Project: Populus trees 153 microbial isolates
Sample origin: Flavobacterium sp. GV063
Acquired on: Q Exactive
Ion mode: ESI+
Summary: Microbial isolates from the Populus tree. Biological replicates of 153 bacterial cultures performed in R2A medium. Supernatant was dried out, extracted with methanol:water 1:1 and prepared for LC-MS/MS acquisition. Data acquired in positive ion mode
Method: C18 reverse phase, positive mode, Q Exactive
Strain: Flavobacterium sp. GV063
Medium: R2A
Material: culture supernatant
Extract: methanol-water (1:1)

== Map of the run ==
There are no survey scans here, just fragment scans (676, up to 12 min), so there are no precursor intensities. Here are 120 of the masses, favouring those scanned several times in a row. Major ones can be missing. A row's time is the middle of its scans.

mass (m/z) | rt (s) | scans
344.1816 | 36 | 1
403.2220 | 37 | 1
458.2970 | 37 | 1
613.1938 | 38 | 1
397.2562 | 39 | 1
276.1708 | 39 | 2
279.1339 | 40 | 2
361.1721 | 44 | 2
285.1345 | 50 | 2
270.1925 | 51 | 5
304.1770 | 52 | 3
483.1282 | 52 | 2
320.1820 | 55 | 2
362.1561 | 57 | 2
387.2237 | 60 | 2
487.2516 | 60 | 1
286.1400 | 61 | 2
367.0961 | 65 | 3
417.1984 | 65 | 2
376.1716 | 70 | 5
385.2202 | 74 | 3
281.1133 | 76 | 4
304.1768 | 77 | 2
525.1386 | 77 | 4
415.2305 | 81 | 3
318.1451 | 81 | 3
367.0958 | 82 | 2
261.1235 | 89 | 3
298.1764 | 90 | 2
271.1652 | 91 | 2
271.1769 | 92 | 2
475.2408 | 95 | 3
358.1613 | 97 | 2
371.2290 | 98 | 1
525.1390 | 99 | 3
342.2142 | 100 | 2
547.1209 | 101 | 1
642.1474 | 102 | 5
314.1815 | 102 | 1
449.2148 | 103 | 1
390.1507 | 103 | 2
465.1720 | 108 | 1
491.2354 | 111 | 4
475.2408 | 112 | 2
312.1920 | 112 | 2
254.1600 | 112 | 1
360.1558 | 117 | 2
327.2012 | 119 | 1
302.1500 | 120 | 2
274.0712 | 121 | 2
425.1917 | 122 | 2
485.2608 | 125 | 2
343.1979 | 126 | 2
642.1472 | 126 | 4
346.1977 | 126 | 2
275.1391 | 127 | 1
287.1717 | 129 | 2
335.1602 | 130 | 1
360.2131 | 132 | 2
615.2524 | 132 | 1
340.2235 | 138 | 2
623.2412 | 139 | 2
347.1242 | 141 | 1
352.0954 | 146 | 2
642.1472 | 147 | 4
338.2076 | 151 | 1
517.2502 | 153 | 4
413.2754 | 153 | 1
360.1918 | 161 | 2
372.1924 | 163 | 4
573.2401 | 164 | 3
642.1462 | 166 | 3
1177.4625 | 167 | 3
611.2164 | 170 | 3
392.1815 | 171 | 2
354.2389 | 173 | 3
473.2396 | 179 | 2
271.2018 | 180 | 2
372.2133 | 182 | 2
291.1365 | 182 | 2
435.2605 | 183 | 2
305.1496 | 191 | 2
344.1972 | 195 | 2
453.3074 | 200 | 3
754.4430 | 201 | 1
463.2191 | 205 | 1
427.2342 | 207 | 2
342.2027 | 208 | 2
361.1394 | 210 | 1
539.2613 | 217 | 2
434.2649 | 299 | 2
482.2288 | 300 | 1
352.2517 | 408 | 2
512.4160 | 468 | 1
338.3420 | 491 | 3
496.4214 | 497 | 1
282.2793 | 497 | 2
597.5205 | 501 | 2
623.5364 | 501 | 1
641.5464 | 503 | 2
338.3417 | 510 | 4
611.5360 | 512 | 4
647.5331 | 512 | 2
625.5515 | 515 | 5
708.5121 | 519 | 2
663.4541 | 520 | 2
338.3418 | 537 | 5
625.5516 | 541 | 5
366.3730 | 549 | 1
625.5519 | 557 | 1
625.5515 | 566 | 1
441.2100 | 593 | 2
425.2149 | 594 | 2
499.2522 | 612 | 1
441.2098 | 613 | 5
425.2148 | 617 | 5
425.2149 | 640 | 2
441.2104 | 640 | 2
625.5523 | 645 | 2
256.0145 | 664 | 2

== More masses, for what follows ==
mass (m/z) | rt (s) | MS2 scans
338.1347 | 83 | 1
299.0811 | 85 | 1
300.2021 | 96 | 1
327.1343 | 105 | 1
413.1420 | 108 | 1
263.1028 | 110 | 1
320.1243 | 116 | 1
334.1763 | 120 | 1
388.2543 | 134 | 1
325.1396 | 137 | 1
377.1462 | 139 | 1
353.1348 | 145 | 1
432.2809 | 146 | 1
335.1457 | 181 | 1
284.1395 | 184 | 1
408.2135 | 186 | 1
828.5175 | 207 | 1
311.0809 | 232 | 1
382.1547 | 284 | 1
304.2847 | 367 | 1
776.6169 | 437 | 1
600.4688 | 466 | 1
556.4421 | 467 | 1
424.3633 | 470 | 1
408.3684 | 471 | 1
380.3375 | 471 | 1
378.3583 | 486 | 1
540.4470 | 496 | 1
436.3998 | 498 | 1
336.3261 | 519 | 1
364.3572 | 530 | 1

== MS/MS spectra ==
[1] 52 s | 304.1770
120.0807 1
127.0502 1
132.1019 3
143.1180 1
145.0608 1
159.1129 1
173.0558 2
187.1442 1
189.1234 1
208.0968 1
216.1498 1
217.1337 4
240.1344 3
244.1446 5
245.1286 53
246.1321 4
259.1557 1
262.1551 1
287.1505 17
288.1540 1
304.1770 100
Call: [M+H]+ of C15H21N5O2; a weak lead is N=C(N)NCCCC1NC(=O)C(Cc2ccccc2)NC1=O or something close to it.
Peak formulas, by exact mass:
132.1019: C6H14NO2+
217.1337: C13H17N2O+
244.1446: C14H18N3O+
245.1286: C14H17N2O2+
287.1505: C15H19N4O2+
304.1770: precursor

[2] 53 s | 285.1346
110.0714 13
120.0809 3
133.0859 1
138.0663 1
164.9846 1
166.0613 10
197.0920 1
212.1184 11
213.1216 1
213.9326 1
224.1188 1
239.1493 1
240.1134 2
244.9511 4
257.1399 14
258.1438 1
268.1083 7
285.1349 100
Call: [M+H]+ of C15H16N4O2; a weak lead is CYCLO(-HIS-PHE), O=C1NC(Cc2cnc[nH]2)C(=O)NC1Cc1ccccc1 or something close to it.
Peak formulas, by exact mass:
110.0714: C5H8N3+
120.0809: C8H10N+
138.0663: C6H8N3O+
166.0613: C7H8N3O2+
212.1184: C13H14N3+
240.1134: C14H14N3O+
257.1399: C14H17N4O+
268.1083: C15H14N3O2+
285.1349: precursor

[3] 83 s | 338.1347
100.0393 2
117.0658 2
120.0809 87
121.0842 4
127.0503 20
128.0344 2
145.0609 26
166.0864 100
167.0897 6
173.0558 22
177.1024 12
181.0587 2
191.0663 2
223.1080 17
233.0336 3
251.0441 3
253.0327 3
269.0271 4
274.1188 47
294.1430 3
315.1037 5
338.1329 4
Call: [M+H]+ of C15H19N3O6; a weak lead is Asp-Gly-Phe, NC(CC(=O)O)C(=O)NCC(=O)NC(Cc1ccccc1)C(=O)O or something close to it.
Peak formulas, by exact mass:
120.0809: C8H10N+
127.0503: C5H7N2O2+
145.0609: C5H9N2O3+
166.0864: C9H12NO2+
173.0558: C6H9N2O4+
177.1024: C10H13N2O+
223.1080: C11H15N2O3+
274.1188: C14H16N3O3+
338.1329: precursor

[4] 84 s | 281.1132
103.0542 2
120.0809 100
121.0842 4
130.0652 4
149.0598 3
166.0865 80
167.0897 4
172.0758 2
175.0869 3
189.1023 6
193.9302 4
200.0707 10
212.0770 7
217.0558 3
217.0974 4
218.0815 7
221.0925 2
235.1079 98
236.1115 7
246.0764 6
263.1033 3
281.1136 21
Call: Formula C13H16N2O5, ion [M+H]+. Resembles Asp-Phe (NC(CC(=O)O)C(O)=NC(Cc1ccccc1)C(=O)O) but not peak for peak; possibly an isomer.
Peak formulas, by exact mass:
103.0542: C8H7+
120.0809: C8H10N+
130.0652: C9H8N+
149.0598: C9H9O2+
166.0865: C9H12NO2+
172.0758: C11H10NO+
175.0869: C10H11N2O+
200.0707: C12H10NO2+
217.0974: C12H13N2O2+
221.0925: C11H13N2O3+
235.1079: C12H15N2O3+
246.0764: C13H12NO4+
281.1136: precursor

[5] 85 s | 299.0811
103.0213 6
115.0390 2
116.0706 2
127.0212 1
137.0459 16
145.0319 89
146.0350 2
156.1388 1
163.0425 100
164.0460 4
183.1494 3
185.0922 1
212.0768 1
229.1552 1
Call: [M+H]+ of C11H14N4O4S; a weak lead is 5'-Methylthioinosine, CSCC1OC(n2cnc3c(=O)[nH]cnc32)C(O)C1O or something close to it.
Peak formulas, by exact mass:
103.0213: C4H7OS+
137.0459: C5H5N4O+
145.0319: C6H9O2S+
163.0425: C6H11O3S+
Candidates for C11H14N4O4S [M+H]+, with the chance of each:
5'-Methylthioinosine, CSCC1OC(n2cnc3c(=O)[nH]cnc32)C(O)C1O, p=26%
CSC1OC(Cn2cnc3c(=O)[nH]cnc32)C(O)C1O, p=4%
CSC1C(O)C(CO)OC1n1cnc2c(=O)[nH]cnc21, p=3%
none of these, p=67%

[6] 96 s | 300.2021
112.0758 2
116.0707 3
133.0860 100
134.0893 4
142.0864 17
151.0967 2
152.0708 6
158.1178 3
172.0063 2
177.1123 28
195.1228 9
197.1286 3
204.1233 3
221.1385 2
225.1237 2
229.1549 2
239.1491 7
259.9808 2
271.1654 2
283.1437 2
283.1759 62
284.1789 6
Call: Best structure, with high confidence: Hexaethylene glycol, OCCOCCOCCOCCOCCOCCO (C12H26O7, [M+NH4]+).
Peak formulas, by exact mass:
133.0860: C6H13O3+ (*CCOCCOCCO)
152.0708: C8H10NO2+
195.1228: C8H19O5+ (*OCCOCCOCCOCCO)
239.1491: C10H23O6+ (*OCCOCCOCCOCCOCCO)
283.1759: C12H27O7+
Candidates for C12H26O7 [M+NH4]+, with the chance of each:
Hexaethylene glycol, OCCOCCOCCOCCOCCOCCO, p=96%
none of these, p=4%

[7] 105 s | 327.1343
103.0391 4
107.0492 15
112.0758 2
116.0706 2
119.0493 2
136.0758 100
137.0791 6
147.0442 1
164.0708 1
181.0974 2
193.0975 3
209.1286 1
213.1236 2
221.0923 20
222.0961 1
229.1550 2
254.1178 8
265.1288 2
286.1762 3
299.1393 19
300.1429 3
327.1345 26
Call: [M+H]+ of C18H18N2O4; a weak lead is O=C1NC(Cc2ccc(O)cc2)C(=O)NC1Cc1ccc(O)cc1 or something close to it.
Peak formulas, by exact mass:
103.0391: C4H7O3+
107.0492: C7H7O+
136.0758: C8H10NO+
221.0923: C11H13N2O3+
254.1178: C16H16NO2+
299.1393: C17H19N2O3+
327.1345: precursor

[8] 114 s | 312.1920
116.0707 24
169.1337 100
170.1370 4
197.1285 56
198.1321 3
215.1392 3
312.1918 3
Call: [M+H]+ of C15H25N3O4; a weak lead is Pro-Val-Pro, CC(C)C(NC(=O)C1CCCN1)C(=O)N1CCCC1C(=O)O or something close to it.
Peak formulas, by exact mass:
116.0707: C5H10NO2+
169.1337: C9H17N2O+
197.1285: C10H17N2O2+
312.1918: precursor
Candidates for C15H25N3O4 [M+H]+, with the chance of each:
Pro-Val-Pro, CC(C)C(NC(=O)C1CCCN1)C(=O)N1CCCC1C(=O)O, p=30%
Val-pro-pro, CC(C)C(N)C(=O)N1CCCC1C(=O)N1CCCC1C(=O)O, p=11%
none of these, p=59%

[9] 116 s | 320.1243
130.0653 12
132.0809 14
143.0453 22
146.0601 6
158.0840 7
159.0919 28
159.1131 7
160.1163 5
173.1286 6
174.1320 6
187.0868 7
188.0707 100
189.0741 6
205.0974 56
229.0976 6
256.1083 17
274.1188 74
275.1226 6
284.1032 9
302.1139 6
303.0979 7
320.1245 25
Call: [M+H]+ of C15H17N3O5; a weak lead is NC(CC(=O)NC(Cc1c[nH]c2ccccc12)C(=O)O)C(=O)O or something close to it.
Peak formulas, by exact mass:
130.0653: C9H8N+
132.0809: C9H10N+
143.0453: C5H7N2O3+
146.0601: C9H8NO+
159.0919: C10H11N2+
187.0868: C11H11N2O+
188.0707: C11H10NO2+
205.0974: C11H13N2O2+
229.0976: C13H13N2O2+
256.1083: C14H14N3O2+
274.1188: C14H16N3O3+
284.1032: C15H14N3O3+
302.1139: C15H16N3O4+
303.0979: C15H15N2O5+
320.1245: precursor
Candidates for C15H17N3O5 [M+H]+, with the chance of each:
NC(CC(=O)NC(Cc1c[nH]c2ccccc12)C(=O)O)C(=O)O, p=40%
aspartyltryptophan, NC(CC(=O)O)C(=O)NC(Cc1c[nH]c2ccccc12)C(=O)O, p=21%
none of these, p=39%

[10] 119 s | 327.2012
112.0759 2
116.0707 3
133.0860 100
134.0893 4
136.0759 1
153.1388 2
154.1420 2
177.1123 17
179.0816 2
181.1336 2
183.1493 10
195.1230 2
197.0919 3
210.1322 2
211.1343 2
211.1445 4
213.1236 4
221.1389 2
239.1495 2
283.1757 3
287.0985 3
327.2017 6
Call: Best structure, with high confidence: heptaethylene glycol, OCCOCCOCCOCCOCCOCCOCCO (C14H30O8, [M+H]+). This scan alone may not settle the call.
Peak formulas, by exact mass:
133.0860: C6H13O3+ (*CCOCCOCCO)
177.1123: C8H17O4+ (*CCOCCOCCOCCO)
327.2017: precursor
Candidates for C14H30O8 [M+H]+, with the chance of each:
heptaethylene glycol, OCCOCCOCCOCCOCCOCCOCCO, p=93%
none of these, p=7%

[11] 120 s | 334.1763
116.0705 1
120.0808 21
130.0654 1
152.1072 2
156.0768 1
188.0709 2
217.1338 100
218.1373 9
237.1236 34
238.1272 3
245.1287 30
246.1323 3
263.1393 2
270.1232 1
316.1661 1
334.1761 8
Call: [M+H]+ of C17H23N3O4; a weak lead is Pro-Phe-Ala, CC(NC(=O)C(Cc1ccccc1)NC(=O)C1CCCN1)C(=O)O or something close to it. Class: Polypeptides.
Peak formulas, by exact mass:
120.0808: C8H10N+
217.1338: C13H17N2O+
237.1236: C12H17N2O3+
245.1287: C14H17N2O2+
334.1761: precursor
Candidates for C17H23N3O4 [M+H]+, with the chance of each:
Pro-Phe-Ala, CC(NC(=O)C(Cc1ccccc1)NC(=O)C1CCCN1)C(=O)O, p=39%
none of these, p=61%

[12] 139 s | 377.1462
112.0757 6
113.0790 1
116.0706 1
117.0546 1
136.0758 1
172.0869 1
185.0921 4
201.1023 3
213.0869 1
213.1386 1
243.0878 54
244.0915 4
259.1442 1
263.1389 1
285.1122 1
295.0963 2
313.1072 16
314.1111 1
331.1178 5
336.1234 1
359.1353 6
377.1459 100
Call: [M+H]+ of C17H20N4O6, probably Riboflavin, Cc1cc2nc3c(=O)[nH]c(=O)nc-3n(CC(O)C(O)C(O)CO)c2cc1C.
Peak formulas, by exact mass:
112.0757: C6H10NO+
185.0921: C8H13N2O3+
201.1023: C12H13N2O+
243.0878: C12H11N4O2+ (*n1c2nc(=O)[nH]c(=O)c-2nc2cc(C)c(C)cc21)
313.1072: C16H15N3O4+•
359.1353: C17H19N4O5+
377.1459: precursor
Candidates for C17H20N4O6 [M+H]+, with the chance of each:
Riboflavin, Cc1cc2nc3c(=O)[nH]c(=O)nc-3n(CC(O)C(O)C(O)CO)c2cc1C, p=86%
none of these, p=14%

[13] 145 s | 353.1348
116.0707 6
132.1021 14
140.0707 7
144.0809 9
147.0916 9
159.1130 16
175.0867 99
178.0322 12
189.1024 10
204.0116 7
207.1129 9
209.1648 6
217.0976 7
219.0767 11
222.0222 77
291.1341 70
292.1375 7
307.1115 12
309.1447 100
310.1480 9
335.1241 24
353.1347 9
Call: Tentatively Cc1cc2nc(C(=O)O)c(=O)n(CC(O)C(O)C(O)CO)c2cc1C (C16H20N2O7, [M+H]+).
Peak formulas, by exact mass:
116.0707: C5H10NO2+
132.1021: C6H14NO2+
140.0707: C7H10NO2+
144.0809: C10H10N+
147.0916: C9H11N2+
159.1130: C7H15N2O2+
175.0867: C10H11N2O+
189.1024: C11H13N2O+
207.1129: C11H15N2O2+
217.0976: C12H13N2O2+
219.0767: C11H11N2O3+
291.1341: C15H19N2O4+
309.1447: C15H21N2O5+
335.1241: C16H19N2O6+
353.1347: precursor
Candidates for C16H20N2O7 [M+H]+, with the chance of each:
Cc1cc2nc(C(=O)O)c(=O)n(CC(O)C(O)C(O)CO)c2cc1C, p=67%
none of these, p=33%

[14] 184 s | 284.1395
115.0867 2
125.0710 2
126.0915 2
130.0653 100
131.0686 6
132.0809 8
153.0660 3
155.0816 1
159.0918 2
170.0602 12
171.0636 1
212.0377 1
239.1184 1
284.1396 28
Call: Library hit: cyclo(L-Trp-L-Pro); C16H17N3O2; [M+H]+; O=C1NC(Cc2c[nH]c3ccccc23)C(=O)N2CCCC12.
Peak formulas, by exact mass:
115.0867: C5H11N2O+
125.0710: C6H9N2O+
130.0653: C9H8N+ indolylmethyl (quinolinium)
132.0809: C9H10N+ (*Cc1c[nH]c2ccccc12)
153.0660: C7H9N2O2+ (*C1NC(=O)C2CCCN2C1=O)
155.0816: C7H11N2O2+ (*C1NC(=O)C2CCCN2C1=O)
159.0918: C10H11N2+ tryptophan immonium
170.0602: C11H8NO+
239.1184: C15H15N2O+
284.1396: precursor

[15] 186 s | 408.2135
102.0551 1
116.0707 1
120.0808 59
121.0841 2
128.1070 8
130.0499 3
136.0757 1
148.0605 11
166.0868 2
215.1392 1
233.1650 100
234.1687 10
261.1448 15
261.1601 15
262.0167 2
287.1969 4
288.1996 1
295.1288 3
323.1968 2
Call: [M+H]+ of C20H29N3O6; a weak lead is Phe-Leu-Glu, CC(C)CC(NC(=O)C(N)Cc1ccccc1)C(=O)NC(CCC(=O)O)C(=O)O or something close to it.
Peak formulas, by exact mass:
120.0808: C8H10N+
128.1070: C7H14NO+
148.0605: C5H10NO4+
233.1650: C14H21N2O+
261.1448: C11H21N2O5+
261.1601: C15H21N2O2+
287.1969: C14H27N2O4+
Candidates for C20H29N3O6 [M+H]+, with the chance of each:
Phe-Leu-Glu, CC(C)CC(NC(=O)C(N)Cc1ccccc1)C(=O)NC(CCC(=O)O)C(=O)O, p=15%
Phe-Ile-Glu, CCC(C)C(NC(=O)C(N)Cc1ccccc1)C(=O)NC(CCC(=O)O)C(=O)O, p=11%
Ile-Phe-Glu, CCC(C)C(N)C(=O)NC(Cc1ccccc1)C(=O)NC(CCC(=O)O)C(=O)O, p=3%
none of these, p=71%

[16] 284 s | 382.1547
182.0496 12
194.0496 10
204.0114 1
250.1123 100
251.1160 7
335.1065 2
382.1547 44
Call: [M+H]+ of C16H23N5O4S, probably CSc1nc(NCC=C(C)C)c2ncn(C3OC(CO)C(O)C3O)c2n1.
Peak formulas, by exact mass:
182.0496: C6H8N5S+
194.0496: C7H8N5S+
250.1123: C11H16N5S+ (*n1cnc2c(NCC=C(C)C)nc(SC)nc21)
382.1547: precursor
Candidates for C16H23N5O4S [M+H]+, with the chance of each:
CSc1nc(NCC=C(C)C)c2ncn(C3OC(CO)C(O)C3O)c2n1, p=74%
none of these, p=26%

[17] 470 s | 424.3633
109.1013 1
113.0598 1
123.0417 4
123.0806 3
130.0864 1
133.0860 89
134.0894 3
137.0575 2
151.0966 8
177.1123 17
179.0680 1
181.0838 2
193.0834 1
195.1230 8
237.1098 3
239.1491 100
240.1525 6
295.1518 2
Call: [M+NH4]+ of C22H46O6; probably Laureth-5, CCCCCCCCCCCCOCCOCCOCCOCCOCCO or a near isomer. Class: Organooxygen compounds.
Peak formulas, by exact mass:
151.0966: C6H15O4+
195.1230: C8H19O5+
239.1491: C10H23O6+
Candidates for C22H46O6 [M+NH4]+, with the chance of each:
Laureth-5, CCCCCCCCCCCCOCCOCCOCCOCCOCCO, p=44%
CCCCCCCCCCC(C)OCCOCCOCCOCCOCCO, p=17%
CCCCCCCCCC(CC)OCCOCCOCCOCCOCCO, p=4%
CCCCCCCC(CCCC)OCCOCCOCCOCCOCCO, p=3%
none of these, p=32%

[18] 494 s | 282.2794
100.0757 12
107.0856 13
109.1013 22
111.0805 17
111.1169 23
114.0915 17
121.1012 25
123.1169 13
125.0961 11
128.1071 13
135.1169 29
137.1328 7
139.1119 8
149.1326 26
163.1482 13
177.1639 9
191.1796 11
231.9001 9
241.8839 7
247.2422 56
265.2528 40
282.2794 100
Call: A weak lead: FA 18:1 amide, C18H35NO, [M+H]+.
Peak formulas, by exact mass:
100.0757: C5H10NO+
107.0856: C8H11+
109.1013: C8H13+
111.0805: C7H11O+
111.1169: C8H15+
114.0915: C6H12NO+
121.1012: C9H13+
123.1169: C9H15+
125.0961: C8H13O+
128.1071: C7H14NO+
135.1169: C10H15+
137.1328: C10H17+
139.1119: C9H15O+
149.1326: C11H17+
247.2422: C18H31+
265.2528: C18H33O+
282.2794: precursor

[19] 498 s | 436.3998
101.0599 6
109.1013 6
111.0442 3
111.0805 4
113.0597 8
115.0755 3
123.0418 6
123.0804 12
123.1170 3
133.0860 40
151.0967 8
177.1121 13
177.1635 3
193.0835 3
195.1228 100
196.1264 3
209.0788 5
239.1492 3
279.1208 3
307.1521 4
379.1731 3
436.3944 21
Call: [M+NH4]+ of C24H50O5; a weak lead is 2-[2-[2-(2-hexadecoxyethoxy)ethoxy]ethoxy]ethanol, CCCCCCCCCCCCCCCCOCCOCCOCCOCCO or something close to it.
Peak formulas, by exact mass:
101.0599: C5H9O2+
109.1013: C8H13+
111.0805: C7H11O+
113.0597: C6H9O2+
123.0804: C8H11O+
151.0967: C6H15O4+
195.1228: C8H19O5+

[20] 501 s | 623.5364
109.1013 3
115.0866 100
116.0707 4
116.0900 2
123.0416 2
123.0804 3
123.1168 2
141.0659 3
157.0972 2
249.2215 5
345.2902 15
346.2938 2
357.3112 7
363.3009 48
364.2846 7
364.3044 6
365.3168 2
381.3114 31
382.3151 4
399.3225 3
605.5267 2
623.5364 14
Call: [M+H]+ of C37H70N2O5; a weak lead is CCCCCCCCCC=CCCCCCCCC(=O)OC(CCCCCC)CCCCCC(=O)NC(CCCN)C(=O)O or something close to it. Class: Carboxylic acids and derivatives.
Peak formulas, by exact mass:
115.0866: C5H11N2O+
249.2215: C17H29O+
357.3112: C20H41N2O3+
363.3009: C22H39N2O2+
364.2846: C22H38NO3+
381.3114: C22H41N2O3+
623.5364: precursor

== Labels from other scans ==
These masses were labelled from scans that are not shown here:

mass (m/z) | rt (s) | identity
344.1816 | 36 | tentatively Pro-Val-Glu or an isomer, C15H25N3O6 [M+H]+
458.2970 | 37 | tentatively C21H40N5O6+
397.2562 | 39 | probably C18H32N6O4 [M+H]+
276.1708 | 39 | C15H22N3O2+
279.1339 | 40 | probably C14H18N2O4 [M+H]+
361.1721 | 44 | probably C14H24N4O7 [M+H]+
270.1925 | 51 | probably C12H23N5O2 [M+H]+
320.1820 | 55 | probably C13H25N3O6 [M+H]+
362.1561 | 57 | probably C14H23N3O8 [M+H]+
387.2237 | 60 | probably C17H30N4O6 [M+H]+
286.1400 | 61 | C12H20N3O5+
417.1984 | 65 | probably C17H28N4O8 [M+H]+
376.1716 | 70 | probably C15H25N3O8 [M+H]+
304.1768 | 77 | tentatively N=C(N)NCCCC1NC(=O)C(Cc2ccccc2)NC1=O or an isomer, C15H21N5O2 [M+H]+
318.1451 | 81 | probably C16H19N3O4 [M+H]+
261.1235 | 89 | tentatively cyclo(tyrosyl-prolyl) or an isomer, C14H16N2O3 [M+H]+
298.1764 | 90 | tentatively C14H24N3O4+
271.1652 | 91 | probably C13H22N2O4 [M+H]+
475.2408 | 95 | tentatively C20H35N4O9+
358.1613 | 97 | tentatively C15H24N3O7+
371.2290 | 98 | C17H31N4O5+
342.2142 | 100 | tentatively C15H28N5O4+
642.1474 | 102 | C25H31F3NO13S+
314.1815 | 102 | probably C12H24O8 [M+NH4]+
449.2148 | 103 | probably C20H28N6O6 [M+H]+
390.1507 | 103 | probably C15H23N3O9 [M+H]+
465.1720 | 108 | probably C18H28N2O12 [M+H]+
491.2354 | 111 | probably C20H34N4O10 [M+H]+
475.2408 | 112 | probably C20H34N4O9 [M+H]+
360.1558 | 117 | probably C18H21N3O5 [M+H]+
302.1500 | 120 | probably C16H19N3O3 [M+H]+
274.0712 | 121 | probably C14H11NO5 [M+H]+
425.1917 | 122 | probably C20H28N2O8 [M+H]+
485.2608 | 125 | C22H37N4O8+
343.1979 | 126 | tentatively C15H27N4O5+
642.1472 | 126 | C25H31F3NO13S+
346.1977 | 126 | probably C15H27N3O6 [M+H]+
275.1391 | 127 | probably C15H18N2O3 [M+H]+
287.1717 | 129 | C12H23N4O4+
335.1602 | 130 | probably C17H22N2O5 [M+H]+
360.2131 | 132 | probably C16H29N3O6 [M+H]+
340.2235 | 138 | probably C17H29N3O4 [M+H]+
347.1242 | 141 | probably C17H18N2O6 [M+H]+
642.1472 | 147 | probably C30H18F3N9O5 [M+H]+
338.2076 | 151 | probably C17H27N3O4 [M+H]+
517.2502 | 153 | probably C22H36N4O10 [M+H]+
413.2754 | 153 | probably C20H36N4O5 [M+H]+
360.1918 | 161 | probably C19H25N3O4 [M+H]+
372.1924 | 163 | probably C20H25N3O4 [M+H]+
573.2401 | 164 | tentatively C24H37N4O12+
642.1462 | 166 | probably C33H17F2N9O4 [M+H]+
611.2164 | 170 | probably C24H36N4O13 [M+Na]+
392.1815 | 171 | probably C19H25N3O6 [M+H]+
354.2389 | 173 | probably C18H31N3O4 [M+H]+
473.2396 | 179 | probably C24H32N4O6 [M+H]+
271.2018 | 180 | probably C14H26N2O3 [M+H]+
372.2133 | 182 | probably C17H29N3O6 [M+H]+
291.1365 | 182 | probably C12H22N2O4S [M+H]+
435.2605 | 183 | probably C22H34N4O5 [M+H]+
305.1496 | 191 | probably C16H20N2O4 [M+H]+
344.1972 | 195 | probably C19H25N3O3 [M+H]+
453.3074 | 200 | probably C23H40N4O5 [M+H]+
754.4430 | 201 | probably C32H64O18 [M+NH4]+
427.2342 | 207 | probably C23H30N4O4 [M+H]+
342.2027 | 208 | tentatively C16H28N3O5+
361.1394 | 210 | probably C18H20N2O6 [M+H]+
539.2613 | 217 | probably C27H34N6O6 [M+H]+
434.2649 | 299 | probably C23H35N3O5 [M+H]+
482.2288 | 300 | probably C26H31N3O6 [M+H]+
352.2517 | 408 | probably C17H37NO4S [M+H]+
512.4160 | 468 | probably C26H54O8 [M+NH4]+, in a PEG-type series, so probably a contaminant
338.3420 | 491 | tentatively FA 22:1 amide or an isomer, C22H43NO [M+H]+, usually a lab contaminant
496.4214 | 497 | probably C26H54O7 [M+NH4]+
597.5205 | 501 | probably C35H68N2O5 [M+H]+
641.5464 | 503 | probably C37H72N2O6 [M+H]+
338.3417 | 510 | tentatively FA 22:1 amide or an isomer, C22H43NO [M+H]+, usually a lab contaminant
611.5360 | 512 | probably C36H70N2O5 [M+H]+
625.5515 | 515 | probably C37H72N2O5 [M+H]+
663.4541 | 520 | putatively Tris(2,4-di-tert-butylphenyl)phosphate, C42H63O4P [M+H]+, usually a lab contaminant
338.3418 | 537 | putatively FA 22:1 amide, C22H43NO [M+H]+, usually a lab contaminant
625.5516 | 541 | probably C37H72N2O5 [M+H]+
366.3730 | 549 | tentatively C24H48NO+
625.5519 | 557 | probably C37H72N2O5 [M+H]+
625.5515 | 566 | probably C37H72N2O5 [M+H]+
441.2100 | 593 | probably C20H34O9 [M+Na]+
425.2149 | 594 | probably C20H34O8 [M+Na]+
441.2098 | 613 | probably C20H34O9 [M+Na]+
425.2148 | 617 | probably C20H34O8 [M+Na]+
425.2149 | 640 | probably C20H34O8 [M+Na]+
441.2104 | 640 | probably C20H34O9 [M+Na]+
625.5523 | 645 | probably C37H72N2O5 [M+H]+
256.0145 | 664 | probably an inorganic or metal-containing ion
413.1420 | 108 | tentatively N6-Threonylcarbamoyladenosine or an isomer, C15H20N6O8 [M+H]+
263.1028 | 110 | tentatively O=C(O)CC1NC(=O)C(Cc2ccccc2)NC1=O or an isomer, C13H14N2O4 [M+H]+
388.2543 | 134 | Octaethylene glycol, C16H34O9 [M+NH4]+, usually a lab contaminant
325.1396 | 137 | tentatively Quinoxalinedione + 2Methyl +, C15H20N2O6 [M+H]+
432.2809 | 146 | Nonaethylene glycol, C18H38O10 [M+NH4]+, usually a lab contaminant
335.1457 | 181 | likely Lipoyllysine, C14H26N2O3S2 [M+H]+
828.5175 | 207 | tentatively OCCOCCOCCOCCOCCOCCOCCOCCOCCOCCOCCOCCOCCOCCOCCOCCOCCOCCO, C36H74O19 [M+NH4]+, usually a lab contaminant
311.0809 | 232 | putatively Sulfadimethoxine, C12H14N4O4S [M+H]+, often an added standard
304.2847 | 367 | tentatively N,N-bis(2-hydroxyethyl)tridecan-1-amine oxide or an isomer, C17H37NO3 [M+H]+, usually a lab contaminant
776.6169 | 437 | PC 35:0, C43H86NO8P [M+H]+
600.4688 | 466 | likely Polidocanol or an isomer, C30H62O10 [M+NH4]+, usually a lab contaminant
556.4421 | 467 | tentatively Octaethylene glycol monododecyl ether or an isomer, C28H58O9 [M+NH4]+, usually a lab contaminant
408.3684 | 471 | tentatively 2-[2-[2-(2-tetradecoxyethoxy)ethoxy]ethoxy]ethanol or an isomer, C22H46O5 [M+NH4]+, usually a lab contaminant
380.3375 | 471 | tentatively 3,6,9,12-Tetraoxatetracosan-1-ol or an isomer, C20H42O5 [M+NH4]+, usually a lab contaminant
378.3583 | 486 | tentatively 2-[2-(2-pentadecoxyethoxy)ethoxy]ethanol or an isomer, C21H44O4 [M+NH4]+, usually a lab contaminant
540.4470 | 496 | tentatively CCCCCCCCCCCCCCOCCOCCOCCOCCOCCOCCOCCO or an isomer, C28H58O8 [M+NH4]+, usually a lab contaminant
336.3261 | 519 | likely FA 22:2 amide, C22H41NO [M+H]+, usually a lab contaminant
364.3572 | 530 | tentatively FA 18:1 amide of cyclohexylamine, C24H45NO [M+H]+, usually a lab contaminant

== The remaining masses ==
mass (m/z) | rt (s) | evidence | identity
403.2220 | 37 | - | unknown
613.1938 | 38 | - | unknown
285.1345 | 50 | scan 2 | tentatively CYCLO(-HIS-PHE) or an isomer, C15H16N4O2 [M+H]+
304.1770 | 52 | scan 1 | tentatively N=C(N)NCCCC1NC(=O)C(Cc2ccccc2)NC1=O or an isomer, C15H21N5O2 [M+H]+
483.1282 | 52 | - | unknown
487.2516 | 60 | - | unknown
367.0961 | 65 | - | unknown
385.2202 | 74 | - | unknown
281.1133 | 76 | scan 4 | tentatively Asp-Phe or an isomer, C13H16N2O5 [M+H]+
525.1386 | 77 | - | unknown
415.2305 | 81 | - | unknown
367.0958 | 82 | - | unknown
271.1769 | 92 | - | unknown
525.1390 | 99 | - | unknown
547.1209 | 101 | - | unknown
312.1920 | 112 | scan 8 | tentatively Pro-Val-Pro or an isomer, C15H25N3O4 [M+H]+
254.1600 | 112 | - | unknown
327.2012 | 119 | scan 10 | likely heptaethylene glycol, C14H30O8 [M+H]+, usually a lab contaminant
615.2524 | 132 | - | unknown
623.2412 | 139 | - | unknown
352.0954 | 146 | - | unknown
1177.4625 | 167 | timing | probably [2M+H]+ of the molecule that gives 611.2164 (C24H36N4O13)
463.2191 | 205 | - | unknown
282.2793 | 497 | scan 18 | tentatively FA 18:1 amide, C18H35NO [M+H]+, usually a lab contaminant
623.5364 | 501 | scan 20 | tentatively CCCCCCCCCC=CCCCCCCCC(=O)OC(CCCCCC)CCCCCC(=O)NC(CCCN)C(=O)O or an isomer, C37H70N2O5 [M+H]+
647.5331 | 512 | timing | probably [M+Na]+ of the molecule that gives 625.5515 (C37H72N2O5)
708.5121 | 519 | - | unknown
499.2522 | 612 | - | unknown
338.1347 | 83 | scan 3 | tentatively Asp-Gly-Phe or an isomer, C15H19N3O6 [M+H]+
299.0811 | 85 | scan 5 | tentatively 5'-Methylthioinosine or an isomer, C11H14N4O4S [M+H]+
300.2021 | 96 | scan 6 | Hexaethylene glycol, C12H26O7 [M+NH4]+, usually a lab contaminant
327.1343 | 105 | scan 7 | tentatively O=C1NC(Cc2ccc(O)cc2)C(=O)NC1Cc1ccc(O)cc1 or an isomer, C18H18N2O4 [M+H]+
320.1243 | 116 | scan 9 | tentatively NC(CC(=O)NC(Cc1c[nH]c2ccccc12)C(=O)O)C(=O)O or an isomer, C15H17N3O5 [M+H]+
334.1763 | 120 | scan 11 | tentatively Pro-Phe-Ala or an isomer, C17H23N3O4 [M+H]+
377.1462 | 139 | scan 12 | likely Riboflavin, C17H20N4O6 [M+H]+
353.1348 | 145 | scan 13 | tentatively Cc1cc2nc(C(=O)O)c(=O)n(CC(O)C(O)C(O)CO)c2cc1C, C16H20N2O7 [M+H]+
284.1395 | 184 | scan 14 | putatively cyclo(L-Trp-L-Pro), C16H17N3O2 [M+H]+
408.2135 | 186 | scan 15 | tentatively Phe-Leu-Glu or an isomer, C20H29N3O6 [M+H]+
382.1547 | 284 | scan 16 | likely CSc1nc(NCC=C(C)C)c2ncn(C3OC(CO)C(O)C3O)c2n1, C16H23N5O4S [M+H]+
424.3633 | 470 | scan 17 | likely Laureth-5 or an isomer, C22H46O6 [M+NH4]+, usually a lab contaminant
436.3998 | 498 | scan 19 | tentatively 2-[2-[2-(2-hexadecoxyethoxy)ethoxy]ethoxy]ethanol or an isomer, C24H50O5 [M+NH4]+, usually a lab contaminant

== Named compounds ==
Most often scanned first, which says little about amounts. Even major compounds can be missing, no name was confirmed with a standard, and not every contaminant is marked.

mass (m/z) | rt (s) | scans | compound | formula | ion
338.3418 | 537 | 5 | putatively FA 22:1 amide, usually a lab contaminant | C22H43NO | [M+H]+
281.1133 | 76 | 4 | tentatively Asp-Phe or an isomer | C13H16N2O5 | [M+H]+
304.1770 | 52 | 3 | tentatively N=C(N)NCCCC1NC(=O)C(Cc2ccccc2)NC1=O or an isomer | C15H21N5O2 | [M+H]+
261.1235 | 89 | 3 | tentatively cyclo(tyrosyl-prolyl) or an isomer | C14H16N2O3 | [M+H]+
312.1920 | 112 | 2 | tentatively Pro-Val-Pro or an isomer | C15H25N3O4 | [M+H]+
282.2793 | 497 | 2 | tentatively FA 18:1 amide, usually a lab contaminant | C18H35NO | [M+H]+
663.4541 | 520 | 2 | putatively Tris(2,4-di-tert-butylphenyl)phosphate, usually a lab contaminant | C42H63O4P | [M+H]+
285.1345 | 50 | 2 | tentatively CYCLO(-HIS-PHE) or an isomer | C15H16N4O2 | [M+H]+
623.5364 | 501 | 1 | tentatively CCCCCCCCCC=CCCCCCCCC(=O)OC(CCCCCC)CCCCCC(=O)NC(CCCN)C(=O)O or an isomer | C37H70N2O5 | [M+H]+
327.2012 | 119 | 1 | likely heptaethylene glycol, usually a lab contaminant | C14H30O8 | [M+H]+
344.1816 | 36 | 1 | tentatively Pro-Val-Glu or an isomer | C15H25N3O6 | [M+H]+
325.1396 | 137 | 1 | tentatively Quinoxalinedione + 2Methyl + | C15H20N2O6 | [M+H]+
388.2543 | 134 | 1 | Octaethylene glycol, usually a lab contaminant | C16H34O9 | [M+NH4]+
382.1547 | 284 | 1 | likely CSc1nc(NCC=C(C)C)c2ncn(C3OC(CO)C(O)C3O)c2n1 | C16H23N5O4S | [M+H]+
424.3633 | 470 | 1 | likely Laureth-5 or an isomer, usually a lab contaminant | C22H46O6 | [M+NH4]+
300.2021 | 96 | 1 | Hexaethylene glycol, usually a lab contaminant | C12H26O7 | [M+NH4]+
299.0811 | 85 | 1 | tentatively 5'-Methylthioinosine or an isomer | C11H14N4O4S | [M+H]+
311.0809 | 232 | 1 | putatively Sulfadimethoxine, often an added standard | C12H14N4O4S | [M+H]+
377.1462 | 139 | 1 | likely Riboflavin | C17H20N4O6 | [M+H]+
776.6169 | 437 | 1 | PC 35:0 | C43H86NO8P | [M+H]+
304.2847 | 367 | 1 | tentatively N,N-bis(2-hydroxyethyl)tridecan-1-amine oxide or an isomer, usually a lab contaminant | C17H37NO3 | [M+H]+
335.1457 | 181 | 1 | likely Lipoyllysine | C14H26N2O3S2 | [M+H]+
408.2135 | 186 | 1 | tentatively Phe-Leu-Glu or an isomer | C20H29N3O6 | [M+H]+
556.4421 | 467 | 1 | tentatively Octaethylene glycol monododecyl ether or an isomer, usually a lab contaminant | C28H58O9 | [M+NH4]+
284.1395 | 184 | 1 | putatively cyclo(L-Trp-L-Pro) | C16H17N3O2 | [M+H]+
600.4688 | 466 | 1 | likely Polidocanol or an isomer, usually a lab contaminant | C30H62O10 | [M+NH4]+
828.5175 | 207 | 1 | tentatively OCCOCCOCCOCCOCCOCCOCCOCCOCCOCCOCCOCCOCCOCCOCCOCCOCCOCCO, usually a lab contaminant | C36H74O19 | [M+NH4]+
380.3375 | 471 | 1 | tentatively 3,6,9,12-Tetraoxatetracosan-1-ol or an isomer, usually a lab contaminant | C20H42O5 | [M+NH4]+
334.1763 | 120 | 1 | tentatively Pro-Phe-Ala or an isomer | C17H23N3O4 | [M+H]+
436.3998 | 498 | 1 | tentatively 2-[2-[2-(2-hexadecoxyethoxy)ethoxy]ethoxy]ethanol or an isomer, usually a lab contaminant | C24H50O5 | [M+NH4]+
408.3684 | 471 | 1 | tentatively 2-[2-[2-(2-tetradecoxyethoxy)ethoxy]ethoxy]ethanol or an isomer, usually a lab contaminant | C22H46O5 | [M+NH4]+
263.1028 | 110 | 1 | tentatively O=C(O)CC1NC(=O)C(Cc2ccccc2)NC1=O or an isomer | C13H14N2O4 | [M+H]+
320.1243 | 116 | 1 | tentatively NC(CC(=O)NC(Cc1c[nH]c2ccccc12)C(=O)O)C(=O)O or an isomer | C15H17N3O5 | [M+H]+
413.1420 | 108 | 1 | tentatively N6-Threonylcarbamoyladenosine or an isomer | C15H20N6O8 | [M+H]+
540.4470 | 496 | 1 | tentatively CCCCCCCCCCCCCCOCCOCCOCCOCCOCCOCCOCCO or an isomer, usually a lab contaminant | C28H58O8 | [M+NH4]+
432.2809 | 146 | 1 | Nonaethylene glycol, usually a lab contaminant | C18H38O10 | [M+NH4]+
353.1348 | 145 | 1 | tentatively Cc1cc2nc(C(=O)O)c(=O)n(CC(O)C(O)C(O)CO)c2cc1C | C16H20N2O7 | [M+H]+
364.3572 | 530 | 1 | tentatively FA 18:1 amide of cyclohexylamine, usually a lab contaminant | C24H45NO | [M+H]+
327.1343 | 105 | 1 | tentatively O=C1NC(Cc2ccc(O)cc2)C(=O)NC1Cc1ccc(O)cc1 or an isomer | C18H18N2O4 | [M+H]+
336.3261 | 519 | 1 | likely FA 22:2 amide, usually a lab contaminant | C22H41NO | [M+H]+
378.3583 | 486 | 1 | tentatively 2-[2-(2-pentadecoxyethoxy)ethoxy]ethanol or an isomer, usually a lab contaminant | C21H44O4 | [M+NH4]+
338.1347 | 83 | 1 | tentatively Asp-Gly-Phe or an isomer | C15H19N3O6 | [M+H]+